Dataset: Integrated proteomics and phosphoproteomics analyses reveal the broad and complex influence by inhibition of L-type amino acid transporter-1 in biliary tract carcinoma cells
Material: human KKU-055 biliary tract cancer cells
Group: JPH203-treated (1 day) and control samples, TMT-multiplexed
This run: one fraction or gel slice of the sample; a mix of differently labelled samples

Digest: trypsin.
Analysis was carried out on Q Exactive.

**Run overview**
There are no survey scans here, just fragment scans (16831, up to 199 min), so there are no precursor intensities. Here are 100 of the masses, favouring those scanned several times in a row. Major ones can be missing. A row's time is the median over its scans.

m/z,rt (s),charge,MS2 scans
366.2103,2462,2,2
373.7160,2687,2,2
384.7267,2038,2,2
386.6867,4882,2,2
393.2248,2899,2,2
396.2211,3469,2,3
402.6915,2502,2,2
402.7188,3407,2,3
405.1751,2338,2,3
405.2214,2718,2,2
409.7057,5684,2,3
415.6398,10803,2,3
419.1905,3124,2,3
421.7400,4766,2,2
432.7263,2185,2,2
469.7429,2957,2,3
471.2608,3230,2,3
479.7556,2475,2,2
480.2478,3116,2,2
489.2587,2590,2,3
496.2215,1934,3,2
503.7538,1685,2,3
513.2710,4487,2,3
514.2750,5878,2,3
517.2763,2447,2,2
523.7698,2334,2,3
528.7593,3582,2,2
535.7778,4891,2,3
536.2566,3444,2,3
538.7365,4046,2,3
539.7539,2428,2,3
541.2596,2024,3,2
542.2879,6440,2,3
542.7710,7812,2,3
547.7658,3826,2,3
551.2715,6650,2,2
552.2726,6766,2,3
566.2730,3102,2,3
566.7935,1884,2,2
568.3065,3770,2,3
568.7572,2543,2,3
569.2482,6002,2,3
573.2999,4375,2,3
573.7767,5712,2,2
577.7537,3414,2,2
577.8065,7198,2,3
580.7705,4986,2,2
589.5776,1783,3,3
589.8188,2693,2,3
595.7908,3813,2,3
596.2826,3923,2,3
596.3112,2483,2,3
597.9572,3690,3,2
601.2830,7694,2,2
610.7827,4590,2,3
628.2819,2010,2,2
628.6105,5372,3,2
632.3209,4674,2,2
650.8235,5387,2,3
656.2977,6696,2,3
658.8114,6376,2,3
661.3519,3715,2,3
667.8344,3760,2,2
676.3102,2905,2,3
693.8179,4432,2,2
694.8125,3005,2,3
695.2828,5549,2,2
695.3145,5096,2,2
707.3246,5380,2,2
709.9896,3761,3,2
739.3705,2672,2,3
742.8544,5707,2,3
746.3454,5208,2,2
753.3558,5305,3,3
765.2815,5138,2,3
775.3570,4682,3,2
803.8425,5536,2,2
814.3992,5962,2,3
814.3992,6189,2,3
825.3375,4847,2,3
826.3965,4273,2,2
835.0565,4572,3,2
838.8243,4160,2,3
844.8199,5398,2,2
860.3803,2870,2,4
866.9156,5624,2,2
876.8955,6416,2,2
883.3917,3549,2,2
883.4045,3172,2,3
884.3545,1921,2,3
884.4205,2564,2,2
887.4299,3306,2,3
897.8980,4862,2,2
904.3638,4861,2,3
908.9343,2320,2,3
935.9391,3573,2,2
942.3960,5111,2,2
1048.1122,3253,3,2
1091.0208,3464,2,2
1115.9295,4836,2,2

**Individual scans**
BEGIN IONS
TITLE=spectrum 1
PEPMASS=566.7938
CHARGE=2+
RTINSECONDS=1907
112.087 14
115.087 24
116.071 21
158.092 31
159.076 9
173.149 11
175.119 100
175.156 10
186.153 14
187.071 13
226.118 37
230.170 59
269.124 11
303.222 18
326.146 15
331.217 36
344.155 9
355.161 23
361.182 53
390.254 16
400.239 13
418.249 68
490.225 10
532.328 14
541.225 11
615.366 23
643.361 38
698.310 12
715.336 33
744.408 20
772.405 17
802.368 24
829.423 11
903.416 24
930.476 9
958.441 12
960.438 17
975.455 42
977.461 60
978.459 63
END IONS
Peak assignments: immonium R-NH3 = 112.087 | y1-NH3+ = 158.092 | internal EG-CO = 159.076 | y1+ = 175.119 | internal EG = 187.071 | internal PQ = 226.118 | intact tag = 230.170 | a1+ = 303.222 | b1+ = 331.217 | y3-NH3+ = 344.155 | internal PQE = 355.161 | y3+ = 361.182 | a2+ = 390.254 | b2-H2O+ = 400.239 | b2+ = 418.249 | y4+ = 490.225 | internal PQEGE = 541.225 | a4+ = 615.366 | b4+ = 643.361 | y6-NH3+ = 698.310 | y6+ = 715.336 | a5+ = 744.408 | b5+ = 772.405 | y7+ = 802.368 | b6+ = 829.423
Best hit: (+229.16)-TSPQEGER
Match probability: 99%
Other candidates: -

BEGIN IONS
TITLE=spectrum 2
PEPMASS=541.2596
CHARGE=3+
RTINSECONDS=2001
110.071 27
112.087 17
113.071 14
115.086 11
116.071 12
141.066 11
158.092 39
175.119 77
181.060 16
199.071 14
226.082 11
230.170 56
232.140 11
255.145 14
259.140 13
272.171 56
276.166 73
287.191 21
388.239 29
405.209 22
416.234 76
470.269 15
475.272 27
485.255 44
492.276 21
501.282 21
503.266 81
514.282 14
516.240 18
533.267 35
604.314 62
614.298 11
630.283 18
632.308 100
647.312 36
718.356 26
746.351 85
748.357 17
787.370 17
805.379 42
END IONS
Peak assignments: immonium R-NH3 = 112.087 | y1-NH3+ = 158.092 | y1+ = 175.119 | intact tag = 230.170 | y2-NH3+ = 259.140 | y2+ = 276.166 | b1+ = 287.191 | a2+ = 388.239 | y3+ = 405.209 | b2+ = 416.234 | a3+ = 475.272 | b3-H2O+ = 485.255 | b3+ = 503.266 | y4-NH3+ = 516.240 | y4+ = 533.267 | a4+ = 604.314 | b4-H2O+ = 614.298 | y5-NH3+ = 630.283 | b4+ = 632.308 | y5+ = 647.312 | a5+ = 718.356 | b5+ = 746.351 | y6+ = 748.357 | y7-H2O+ = 787.370 | y7+ = 805.379
Best hit: (+229.16)-GESENAGTNQETR
Match probability: 99%
Other candidates: -

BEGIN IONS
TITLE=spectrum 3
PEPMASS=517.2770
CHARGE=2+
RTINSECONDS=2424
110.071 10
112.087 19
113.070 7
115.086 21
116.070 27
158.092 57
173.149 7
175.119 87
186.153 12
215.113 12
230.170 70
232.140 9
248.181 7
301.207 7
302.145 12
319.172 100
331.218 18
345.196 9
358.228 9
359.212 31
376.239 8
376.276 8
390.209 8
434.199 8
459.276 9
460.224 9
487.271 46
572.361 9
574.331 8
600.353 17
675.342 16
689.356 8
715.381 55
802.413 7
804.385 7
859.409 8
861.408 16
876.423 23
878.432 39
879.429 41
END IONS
Peak assignments: immonium R-NH3 = 112.087 | y1-NH3+ = 158.092 | y1+ = 175.119 | y2-NH3+ = 215.113 | intact tag = 230.170 | y2+ = 232.140 | y3-NH3+ = 302.145 | y3+ = 319.172 | a1+ = 331.218 | b1+ = 359.212 | y4+ = 434.199 | a2+ = 459.276 | b2+ = 487.271 | a3+ = 572.361 | b3+ = 600.353 | y6+ = 675.342 | b4+ = 715.381 | b5+ = 802.413
Best hit: (+229.16)-EQLDSGR
Match probability: 99%
Other candidates: -

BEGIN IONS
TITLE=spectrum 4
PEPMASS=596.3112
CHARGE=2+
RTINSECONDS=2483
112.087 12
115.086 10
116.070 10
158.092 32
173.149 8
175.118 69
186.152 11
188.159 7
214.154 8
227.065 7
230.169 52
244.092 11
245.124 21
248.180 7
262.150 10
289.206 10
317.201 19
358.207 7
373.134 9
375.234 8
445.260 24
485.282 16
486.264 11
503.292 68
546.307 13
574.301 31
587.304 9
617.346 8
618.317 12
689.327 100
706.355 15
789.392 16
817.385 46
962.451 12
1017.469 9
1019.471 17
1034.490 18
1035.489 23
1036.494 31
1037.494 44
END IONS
Peak assignments: immonium R-NH3 = 112.087 | y1-NH3+ = 158.092 | y1+ = 175.118 | intact tag = 230.169 | internal DQ = 244.092 | y2-NH3+ = 245.124 | y2+ = 262.150 | a1+ = 289.206 | b1+ = 317.201 | y3-NH3+ = 358.207 | internal QED = 373.134 | y3+ = 375.234 | b2+ = 445.260 | y4-H2O+ = 485.282 | y4-NH3+ = 486.264 | y4+ = 503.292 | a3+ = 546.307 | b3+ = 574.301 | precursor-H2O++ = 587.304 | y5+ = 618.317 | b4+ = 689.327 | a5+ = 789.392 | b5+ = 817.385
Best hit: (+229.16)-SQEDQLSR
Match probability: 99%
Other candidates: -

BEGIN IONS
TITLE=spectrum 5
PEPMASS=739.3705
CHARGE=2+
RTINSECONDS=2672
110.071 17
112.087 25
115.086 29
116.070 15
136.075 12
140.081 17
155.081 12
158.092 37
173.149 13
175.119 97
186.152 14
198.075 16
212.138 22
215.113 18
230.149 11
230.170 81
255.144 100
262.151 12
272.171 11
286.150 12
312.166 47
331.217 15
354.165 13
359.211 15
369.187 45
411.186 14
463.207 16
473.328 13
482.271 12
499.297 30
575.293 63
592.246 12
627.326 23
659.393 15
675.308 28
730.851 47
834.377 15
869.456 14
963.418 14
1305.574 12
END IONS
Peak assignments: immonium R-NH3 = 112.087 | y1-NH3+ = 158.092 | y1+ = 175.119 | intact tag = 230.170 | y2-NH3+ = 286.150 | a1+ = 331.217 | b1+ = 359.211 | y3+ = 463.207 | y4+ = 592.246 | b3-NH3+ = 627.326 | precursor-NH3++ = 730.851 | y6+ = 834.377 | b5-NH3+ = 869.456 | y7+ = 963.418
Best hit: (+229.16)-ERELEEC(+57.02)QR
Match probability: 99%
Other candidates: -

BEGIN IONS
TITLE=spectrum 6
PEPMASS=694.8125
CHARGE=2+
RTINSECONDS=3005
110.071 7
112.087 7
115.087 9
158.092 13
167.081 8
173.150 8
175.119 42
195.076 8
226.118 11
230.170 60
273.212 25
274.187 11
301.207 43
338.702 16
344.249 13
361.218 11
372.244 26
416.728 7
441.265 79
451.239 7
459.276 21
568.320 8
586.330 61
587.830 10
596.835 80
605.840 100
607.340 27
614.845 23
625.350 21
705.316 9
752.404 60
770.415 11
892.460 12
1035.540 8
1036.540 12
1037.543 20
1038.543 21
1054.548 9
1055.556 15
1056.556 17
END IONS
Peak assignments: immonium R-NH3 = 112.087 | y1-NH3+ = 158.092 | y1+ = 175.119 | internal PQ = 226.118 | intact tag = 230.170 | a1+ = 273.212 | y2+ = 274.187 | b1+ = 301.207 | a2+ = 344.249 | y3+ = 361.218 | b2+ = 372.244 | b3-H3PO4+ = 441.265 | y5-H2O+ = 568.320 | y5+ = 586.330 | b5-H3PO4+ = 705.316 | y7-H3PO4+ = 752.404
Best hit: (+229.16)-AAS(+79.97)PS(+79.97)PQSVR
Match probability: 98%
Other candidates: -

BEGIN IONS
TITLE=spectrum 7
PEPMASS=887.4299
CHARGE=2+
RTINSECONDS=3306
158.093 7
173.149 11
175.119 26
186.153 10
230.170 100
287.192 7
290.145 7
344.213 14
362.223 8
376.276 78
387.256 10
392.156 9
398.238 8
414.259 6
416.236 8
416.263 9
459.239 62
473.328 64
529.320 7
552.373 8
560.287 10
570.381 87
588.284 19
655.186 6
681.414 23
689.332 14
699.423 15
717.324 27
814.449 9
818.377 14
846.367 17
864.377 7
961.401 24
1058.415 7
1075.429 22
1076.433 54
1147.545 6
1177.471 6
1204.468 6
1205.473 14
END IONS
Peak assignments: intact tag = 230.170 | b1+ = 287.192 | b2+ = 344.213 | y1+ = 376.276 | b3+ = 459.239 | y2+ = 473.328 | y3-H2O+ = 552.373 | a4+ = 560.287 | y3+ = 570.381 | b4+ = 588.284 | y4-H2O+ = 681.414 | a5+ = 689.332 | y4+ = 699.423 | b5+ = 717.324 | y5+ = 814.449 | a6+ = 818.377 | b6+ = 846.367 | b8-NH3+ = 1058.415 | b8+ = 1075.429
Best hit: (+229.16)-GGDEEENDEPPK(+229.16)
Match probability: 99%
Other candidates: -

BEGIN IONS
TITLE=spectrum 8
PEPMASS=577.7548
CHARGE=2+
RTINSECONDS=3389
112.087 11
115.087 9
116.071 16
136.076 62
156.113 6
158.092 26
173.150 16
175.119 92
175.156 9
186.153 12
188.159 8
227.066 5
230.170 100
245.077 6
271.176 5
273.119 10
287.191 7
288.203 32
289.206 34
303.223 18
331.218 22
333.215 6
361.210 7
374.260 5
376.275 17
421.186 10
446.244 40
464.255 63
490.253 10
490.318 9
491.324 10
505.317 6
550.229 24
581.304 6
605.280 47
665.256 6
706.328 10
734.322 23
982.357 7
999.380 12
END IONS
Peak assignments: immonium R-NH3 = 112.087 | y1-NH3+ = 158.092 | y1+ = 175.119 | intact tag = 230.170 | y2-NH3+ = 273.119 | a1+ = 333.215 | b1+ = 361.210 | y3+ = 421.186 | b2+ = 490.253 | y4+ = 550.229 | b3+ = 605.280 | y5+ = 665.256 | a4+ = 706.328 | b4+ = 734.322
Best hit: (+229.16)-MEDEMDR
Match probability: 99%
Other candidates: -

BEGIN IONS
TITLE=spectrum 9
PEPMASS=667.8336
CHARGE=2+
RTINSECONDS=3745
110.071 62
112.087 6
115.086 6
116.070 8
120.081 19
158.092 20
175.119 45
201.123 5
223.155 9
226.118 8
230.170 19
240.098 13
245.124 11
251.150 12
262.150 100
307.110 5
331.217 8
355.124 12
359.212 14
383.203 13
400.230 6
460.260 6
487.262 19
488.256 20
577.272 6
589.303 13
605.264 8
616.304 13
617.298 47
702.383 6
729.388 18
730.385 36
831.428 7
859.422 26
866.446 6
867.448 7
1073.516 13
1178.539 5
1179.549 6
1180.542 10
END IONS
Peak assignments: immonium R-NH3 = 112.087 | y1-NH3+ = 158.092 | y1+ = 175.119 | intact tag = 230.170 | y2-NH3+ = 245.124 | y2+ = 262.150 | a1+ = 331.217 | b1+ = 359.212 | a2+ = 460.260 | b2+ = 488.256 | a3+ = 589.303 | b3+ = 617.298 | a4+ = 702.383 | b4+ = 730.385 | a5+ = 831.428 | b5+ = 859.422 | b7+ = 1073.516
Best hit: (+229.16)-EEEIEVDSR
Match probability: 99%
Other candidates: -

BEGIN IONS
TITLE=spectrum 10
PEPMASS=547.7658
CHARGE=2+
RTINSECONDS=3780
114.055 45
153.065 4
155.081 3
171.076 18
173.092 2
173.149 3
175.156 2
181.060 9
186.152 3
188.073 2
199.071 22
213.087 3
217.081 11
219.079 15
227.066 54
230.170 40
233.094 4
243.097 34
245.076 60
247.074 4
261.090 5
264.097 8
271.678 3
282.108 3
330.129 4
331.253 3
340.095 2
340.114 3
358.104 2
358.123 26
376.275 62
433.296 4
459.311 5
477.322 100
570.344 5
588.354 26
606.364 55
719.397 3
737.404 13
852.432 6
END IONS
Peak assignments: b1+ = 114.055 | internal ED-CO = 217.081 | internal DM-CO = 219.079 | internal ED-H2O = 227.066 | intact tag = 230.170 | internal ME-CO = 233.094 | b2+ = 243.097 | internal ED = 245.076 | internal DM = 247.074 | internal ME = 261.090 | a3+ = 330.129 | b3-H2O+ = 340.114 | b3+ = 358.123 | y1+ = 376.275 | y2-H2O+ = 459.311 | y2+ = 477.322 | y3-H2O+ = 588.354 | y3+ = 606.364 | y4-H2O+ = 719.397 | y4+ = 737.404 | y5+ = 852.432
Best hit: (+42.01)-AEDMETK(+229.16)
Match probability: 99%
Other candidates: -

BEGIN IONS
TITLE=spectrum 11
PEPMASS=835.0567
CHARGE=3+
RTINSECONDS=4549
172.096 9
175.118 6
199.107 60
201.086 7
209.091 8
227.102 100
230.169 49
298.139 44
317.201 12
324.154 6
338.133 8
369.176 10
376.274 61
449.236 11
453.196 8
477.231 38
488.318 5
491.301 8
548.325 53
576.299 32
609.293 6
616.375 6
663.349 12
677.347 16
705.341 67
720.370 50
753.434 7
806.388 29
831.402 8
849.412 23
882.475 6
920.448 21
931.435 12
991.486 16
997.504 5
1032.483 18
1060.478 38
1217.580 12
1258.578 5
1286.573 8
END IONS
Peak assignments: internal EP-CO = 199.107 | internal EA = 201.086 | internal EP-H2O = 209.091 | internal EP = 227.102 | intact tag = 230.169 | internal PEA = 298.139 | b1+ = 317.201 | internal PEP = 324.154 | internal PEAA = 369.176 | y1+ = 376.274 | a2+ = 449.236 | internal EPEP = 453.196 | b2+ = 477.231 | y2+ = 491.301 | y3+ = 548.325 | b3+ = 576.299 | y10++ = 609.293 | y4+ = 663.349 | a4+ = 677.347 | b4+ = 705.341 | y5+ = 720.370 | y6-H2O+ = 831.402 | y6+ = 849.412 | y7+ = 920.448 | b6+ = 931.435 | y8+ = 991.486 | a7+ = 1032.483 | b7+ = 1060.478 | y10+ = 1217.580 | a9+ = 1258.578 | b9+ = 1286.573
Best hit: (+229.16)-SC(+57.02)VEEPEPEPEAAEGDGDK(+229.16)
Match probability: 99%
Other candidates: -

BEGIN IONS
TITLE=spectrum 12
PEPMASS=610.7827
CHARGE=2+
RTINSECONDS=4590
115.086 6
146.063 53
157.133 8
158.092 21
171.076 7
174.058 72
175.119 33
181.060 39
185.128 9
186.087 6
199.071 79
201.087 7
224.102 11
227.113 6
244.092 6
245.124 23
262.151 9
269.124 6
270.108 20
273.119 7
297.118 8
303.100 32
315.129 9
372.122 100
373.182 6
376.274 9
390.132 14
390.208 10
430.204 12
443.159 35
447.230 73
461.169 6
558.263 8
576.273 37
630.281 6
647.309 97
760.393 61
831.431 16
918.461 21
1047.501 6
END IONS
Peak assignments: a1+ = 146.063 | internal AI-CO = 157.133 | y1-NH3+ = 158.092 | b1+ = 174.058 | y1+ = 175.119 | internal AI = 185.128 | internal GGA = 186.087 | internal AE = 201.087 | internal EGG = 244.092 | y2-NH3+ = 245.124 | y2+ = 262.151 | internal GGAS = 273.119 | b2+ = 303.100 | internal AEGG = 315.129 | b3-H2O+ = 372.122 | y4-NH3+ = 373.182 | b3+ = 390.132 | y4+ = 390.208 | y5-NH3+ = 430.204 | b4-H2O+ = 443.159 | y5+ = 447.230 | b4+ = 461.169 | y6-H2O+ = 558.263 | y6+ = 576.273 | y7-NH3+ = 630.281 | y7+ = 647.309 | y8+ = 760.393 | y9+ = 831.431 | y10+ = 918.461 | y11+ = 1047.501
Best hit: (+42.01)-MESAIAEGGASR
Match probability: 99%
Other candidates: -

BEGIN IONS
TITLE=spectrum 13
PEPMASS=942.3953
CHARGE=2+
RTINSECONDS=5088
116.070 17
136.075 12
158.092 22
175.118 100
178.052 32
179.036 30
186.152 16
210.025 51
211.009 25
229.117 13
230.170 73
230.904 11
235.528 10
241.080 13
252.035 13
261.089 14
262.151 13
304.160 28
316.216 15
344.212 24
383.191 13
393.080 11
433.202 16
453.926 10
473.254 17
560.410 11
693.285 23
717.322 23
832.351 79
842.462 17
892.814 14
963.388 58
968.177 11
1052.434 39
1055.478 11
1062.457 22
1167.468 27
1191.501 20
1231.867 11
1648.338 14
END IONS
Peak assignments: y1-NH3+ = 158.092 | y1+ = 175.118 | internal VE = 229.117 | intact tag = 230.170 | internal EM = 261.089 | y2+ = 304.160 | a1+ = 316.216 | b1+ = 344.212 | y3+ = 433.202 | b2+ = 473.254 | y5+ = 693.285 | b4+ = 717.322 | b5+ = 832.351 | b6+ = 963.388 | y8+ = 1052.434 | b7+ = 1062.457 | y9+ = 1167.468 | b8+ = 1191.501
Best hit: (+229.16)-NEEDDMVEMEEER
Match probability: 99%
Other candidates: -

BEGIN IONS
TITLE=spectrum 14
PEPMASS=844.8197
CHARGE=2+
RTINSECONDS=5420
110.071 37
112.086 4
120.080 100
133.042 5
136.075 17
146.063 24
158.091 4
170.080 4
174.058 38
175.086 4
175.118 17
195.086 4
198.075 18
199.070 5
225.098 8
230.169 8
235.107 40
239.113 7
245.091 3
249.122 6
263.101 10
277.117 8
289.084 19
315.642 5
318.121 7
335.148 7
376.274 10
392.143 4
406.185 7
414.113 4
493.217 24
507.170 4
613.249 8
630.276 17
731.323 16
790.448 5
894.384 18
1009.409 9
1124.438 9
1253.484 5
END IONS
Peak assignments: immonium H = 110.071 | immonium R-NH3 = 112.086 | immonium F = 120.080 | immonium C(cam) = 133.042 | immonium Y = 136.075 | a1+ = 146.063 | y1-NH3+ = 158.091 | b1+ = 174.058 | y1+ = 175.118 | internal HS = 225.098 | internal DF-CO = 235.107 | internal TH = 239.113 | internal FE-CO = 249.122 | internal DF = 263.101 | internal FE = 277.117 | b2+ = 289.084 | y2-NH3+ = 318.121 | y2+ = 335.148 | internal DFE = 392.143 | y3+ = 406.185 | y4+ = 493.217 | internal DFED = 507.170 | y5-NH3+ = 613.249 | y5+ = 630.276 | y6+ = 731.323 | y7+ = 894.384 | y8+ = 1009.409 | y9+ = 1124.438 | y10+ = 1253.484
Best hit: (+42.01)-MDFEDDYTHSAC(+57.02)R
Match probability: 99%
Other candidates: -

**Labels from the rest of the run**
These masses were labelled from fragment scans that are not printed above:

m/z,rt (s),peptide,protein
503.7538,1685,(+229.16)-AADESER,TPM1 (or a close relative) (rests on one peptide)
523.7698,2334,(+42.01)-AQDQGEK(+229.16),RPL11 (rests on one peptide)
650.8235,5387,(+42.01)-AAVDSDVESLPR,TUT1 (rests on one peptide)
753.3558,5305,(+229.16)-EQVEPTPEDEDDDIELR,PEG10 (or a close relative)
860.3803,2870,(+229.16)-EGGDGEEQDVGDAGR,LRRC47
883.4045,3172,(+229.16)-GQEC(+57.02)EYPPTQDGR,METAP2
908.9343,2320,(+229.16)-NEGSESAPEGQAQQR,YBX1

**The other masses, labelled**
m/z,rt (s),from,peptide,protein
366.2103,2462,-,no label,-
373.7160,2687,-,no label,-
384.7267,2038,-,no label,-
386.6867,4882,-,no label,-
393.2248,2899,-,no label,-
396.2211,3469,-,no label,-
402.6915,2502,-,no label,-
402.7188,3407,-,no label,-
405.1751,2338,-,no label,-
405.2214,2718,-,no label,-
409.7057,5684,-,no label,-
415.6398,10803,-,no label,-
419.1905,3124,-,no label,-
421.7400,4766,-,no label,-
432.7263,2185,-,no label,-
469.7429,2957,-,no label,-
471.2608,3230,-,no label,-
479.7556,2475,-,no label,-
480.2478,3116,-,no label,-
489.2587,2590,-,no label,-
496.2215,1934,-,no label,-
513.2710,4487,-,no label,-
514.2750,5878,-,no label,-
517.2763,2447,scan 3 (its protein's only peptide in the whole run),(+229.16)-EQLDSGR,PPIL4 (rests on one peptide)
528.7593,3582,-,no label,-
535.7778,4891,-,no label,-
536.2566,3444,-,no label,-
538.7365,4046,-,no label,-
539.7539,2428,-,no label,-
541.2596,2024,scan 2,(+229.16)-GESENAGTNQETR,SRSF4
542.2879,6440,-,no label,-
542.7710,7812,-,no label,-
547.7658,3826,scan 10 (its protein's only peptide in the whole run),(+42.01)-AEDMETK(+229.16),COX6B1 (rests on one peptide)
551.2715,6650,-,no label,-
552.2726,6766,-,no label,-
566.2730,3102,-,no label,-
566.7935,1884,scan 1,(+229.16)-TSPQEGER,PRKDC
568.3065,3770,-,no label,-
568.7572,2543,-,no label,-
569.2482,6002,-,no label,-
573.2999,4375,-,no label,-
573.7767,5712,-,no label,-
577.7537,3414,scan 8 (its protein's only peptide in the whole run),(+229.16)-MEDEMDR,VPS51 (rests on one peptide)
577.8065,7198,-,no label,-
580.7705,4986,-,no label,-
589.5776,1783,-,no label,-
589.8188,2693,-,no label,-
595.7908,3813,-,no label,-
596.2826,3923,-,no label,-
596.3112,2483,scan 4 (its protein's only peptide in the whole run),(+229.16)-SQEDQLSR,CHMP1A (rests on one peptide)
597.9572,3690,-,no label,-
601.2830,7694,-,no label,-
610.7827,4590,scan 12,(+42.01)-MESAIAEGGASR,EIF4G2
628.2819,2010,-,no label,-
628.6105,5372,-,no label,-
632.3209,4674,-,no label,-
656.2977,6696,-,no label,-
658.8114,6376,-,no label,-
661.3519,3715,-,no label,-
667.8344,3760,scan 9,(+229.16)-EEEIEVDSR,NOLC1
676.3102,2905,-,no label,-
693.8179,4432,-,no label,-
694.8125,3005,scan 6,(+229.16)-AAS(+79.97)PS(+79.97)PQSVR,SRRM1
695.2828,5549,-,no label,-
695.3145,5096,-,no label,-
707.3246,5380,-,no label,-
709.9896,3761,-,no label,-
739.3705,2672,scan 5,(+229.16)-ERELEEC(+57.02)QR,STUB1
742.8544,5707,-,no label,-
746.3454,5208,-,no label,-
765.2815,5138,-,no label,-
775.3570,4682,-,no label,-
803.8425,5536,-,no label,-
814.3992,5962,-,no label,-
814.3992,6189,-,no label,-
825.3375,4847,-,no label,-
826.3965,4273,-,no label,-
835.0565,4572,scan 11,(+229.16)-SC(+57.02)VEEPEPEPEAAEGDGDK(+229.16),HDGF
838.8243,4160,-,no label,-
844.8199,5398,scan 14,(+42.01)-MDFEDDYTHSAC(+57.02)R,ZNF326
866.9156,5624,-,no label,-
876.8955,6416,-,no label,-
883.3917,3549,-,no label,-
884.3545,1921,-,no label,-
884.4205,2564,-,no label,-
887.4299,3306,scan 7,(+229.16)-GGDEEENDEPPK(+229.16),NUP50
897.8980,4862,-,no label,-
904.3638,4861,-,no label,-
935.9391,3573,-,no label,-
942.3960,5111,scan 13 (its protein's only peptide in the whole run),(+229.16)-NEEDDMVEMEEER,NUCB2 (rests on one peptide)
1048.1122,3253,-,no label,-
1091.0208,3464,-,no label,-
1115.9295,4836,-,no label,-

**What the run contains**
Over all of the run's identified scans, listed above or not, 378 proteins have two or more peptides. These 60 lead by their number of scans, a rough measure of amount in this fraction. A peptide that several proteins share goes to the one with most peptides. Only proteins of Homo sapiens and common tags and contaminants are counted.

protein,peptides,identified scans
"Prothymosin alpha (PTMA, P06454)",8,66
"Heat shock protein HSP 90-alpha (HSP90AA1, P07900)",5,36
"Y-box-binding protein 1 (YBX1, P67809)",7,35
"Heat shock protein HSP 90-beta (HSP90AB1, P08238) (or a close relative)",3,31
"Eukaryotic translation initiation factor 3 subunit A (EIF3A, Q14152)",14,27
"Myosin-9 (MYH9, P35579)",11,27
"Plectin (PLEC, Q15149)",21,25
"Lamin-B1 (LMNB1, P20700)",8,23
"Calnexin (CANX, P27824)",8,22
"Nuclear ubiquitous casein and cyclin-dependent kinase substrate 1 (NUCKS1, Q9H1E3)",5,22
"Heterogeneous nuclear ribonucleoprotein D0 (HNRNPD, Q14103)",2,19
"E3 ubiquitin-protein ligase HUWE1 (HUWE1, Q7Z6Z7)",10,18
"Membrane-associated progesterone receptor component 1 (PGRMC1, O00264)",3,18
"Polyadenylate-binding protein 1 (PABPC1, P11940) (or a close relative)",5,17
"Prostaglandin E synthase 3 (PTGES3, Q15185)",2,17
"Hepatoma-derived growth factor (HDGF, P51858)",6,15
"Heterogeneous nuclear ribonucleoproteins A2/B1 (HNRNPA2B1, P22626)",3,15
"Interleukin enhancer-binding factor 3 (ILF3, Q12906)",2,15
"Nucleophosmin (NPM1, P06748)",8,14
"Vimentin (VIM, P08670)",5,14
"Small nuclear ribonucleoprotein F (SNRPF, P62306)",2,14
"Heterogeneous nuclear ribonucleoprotein K (HNRNPK, P61978)",2,14
"Eukaryotic translation initiation factor 4B (EIF4B, P23588)",7,13
"Eukaryotic translation initiation factor 4 gamma 1 (EIF4G1, Q04637)",6,13
"PHD finger protein 6 (PHF6, Q8IWS0)",4,13
"MARCKS-related protein (MARCKSL1, P49006)",2,13
"Fatty acid-binding protein 5 (FABP5, Q01469)",2,13
"Heterogeneous nuclear ribonucleoproteins C1/C2 (HNRNPC, P07910)",6,12
"Dolichyl-diphosphooligosaccharide--protein glycosyltransferase subunit 1 (RPN1, P04843)",4,12
"Eukaryotic translation initiation factor 3 subunit C (EIF3C, Q99613)",3,12
"Peptidyl-prolyl cis-trans isomerase FKBP4 (FKBP4, Q02790)",3,12
"Proliferation-associated protein 2G4 (PA2G4, Q9UQ80)",3,12
"Thyroid hormone receptor-associated protein 3 (THRAP3, Q9Y2W1)",6,11
"Heterogeneous nuclear ribonucleoprotein U-like protein 2 (HNRNPUL2, Q1KMD3)",5,11
"Neuroblast differentiation-associated protein AHNAK (AHNAK, Q09666)",3,11
"Eukaryotic translation initiation factor 3 subunit B (EIF3B, P55884)",3,11
"Tubulin alpha-1B chain (TUBA1B, P68363) (or a close relative)",3,11
"Nuclear RNA export factor 1 (NXF1, Q9UBU9)",3,11
"S-phase kinase-associated protein 1 (SKP1, P63208)",3,11
"Endoplasmin (HSP90B1, P14625)",7,10
"17S U2 SnRNP complex component HTATSF1 (HTATSF1, O43719)",7,10
"Transcriptional regulator ATRX (ATRX, P46100)",6,10
"60S ribosomal export protein NMD3 (NMD3, Q96D46)",4,10
"Programmed cell death protein 5 (PDCD5, O14737)",3,10
"DNA-dependent protein kinase catalytic subunit (PRKDC, P78527)",3,10
"CAAX prenyl protease 1 homolog (ZMPSTE24, O75844)",2,10
"26S proteasome non-ATPase regulatory subunit 3 (PSMD3, O43242)",2,10
"Myosin-10 (MYH10, P35580)",7,9
"Talin-1 (TLN1, Q9Y490)",5,9
"Protein disulfide-isomerase A4 (PDIA4, P13667)",3,9
"RNA-binding protein 8A (RBM8A, Q9Y5S9)",3,9
"Small ribosomal subunit protein uS4 (RPS9, P46781)",3,9
"Annexin A1 (ANXA1, P04083)",3,9
"Small ribosomal subunit protein uS13 (RPS18, P62269)",2,9
"Hepatoma-derived growth factor-related protein 2 (HDGFL2, Q7Z4V5)",5,8
"Pinin (PNN, Q9H307)",5,8
"Keratin, type I cytoskeletal 18 (KRT18, P05783)",4,8
"Splicing factor, proline- and glutamine-rich (SFPQ, P23246)",4,8
"Ubiquitin carboxyl-terminal hydrolase 47 (USP47, Q96K76)",4,8
"High mobility group nucleosome-binding domain-containing protein 5 (HMGN5, P82970)",3,8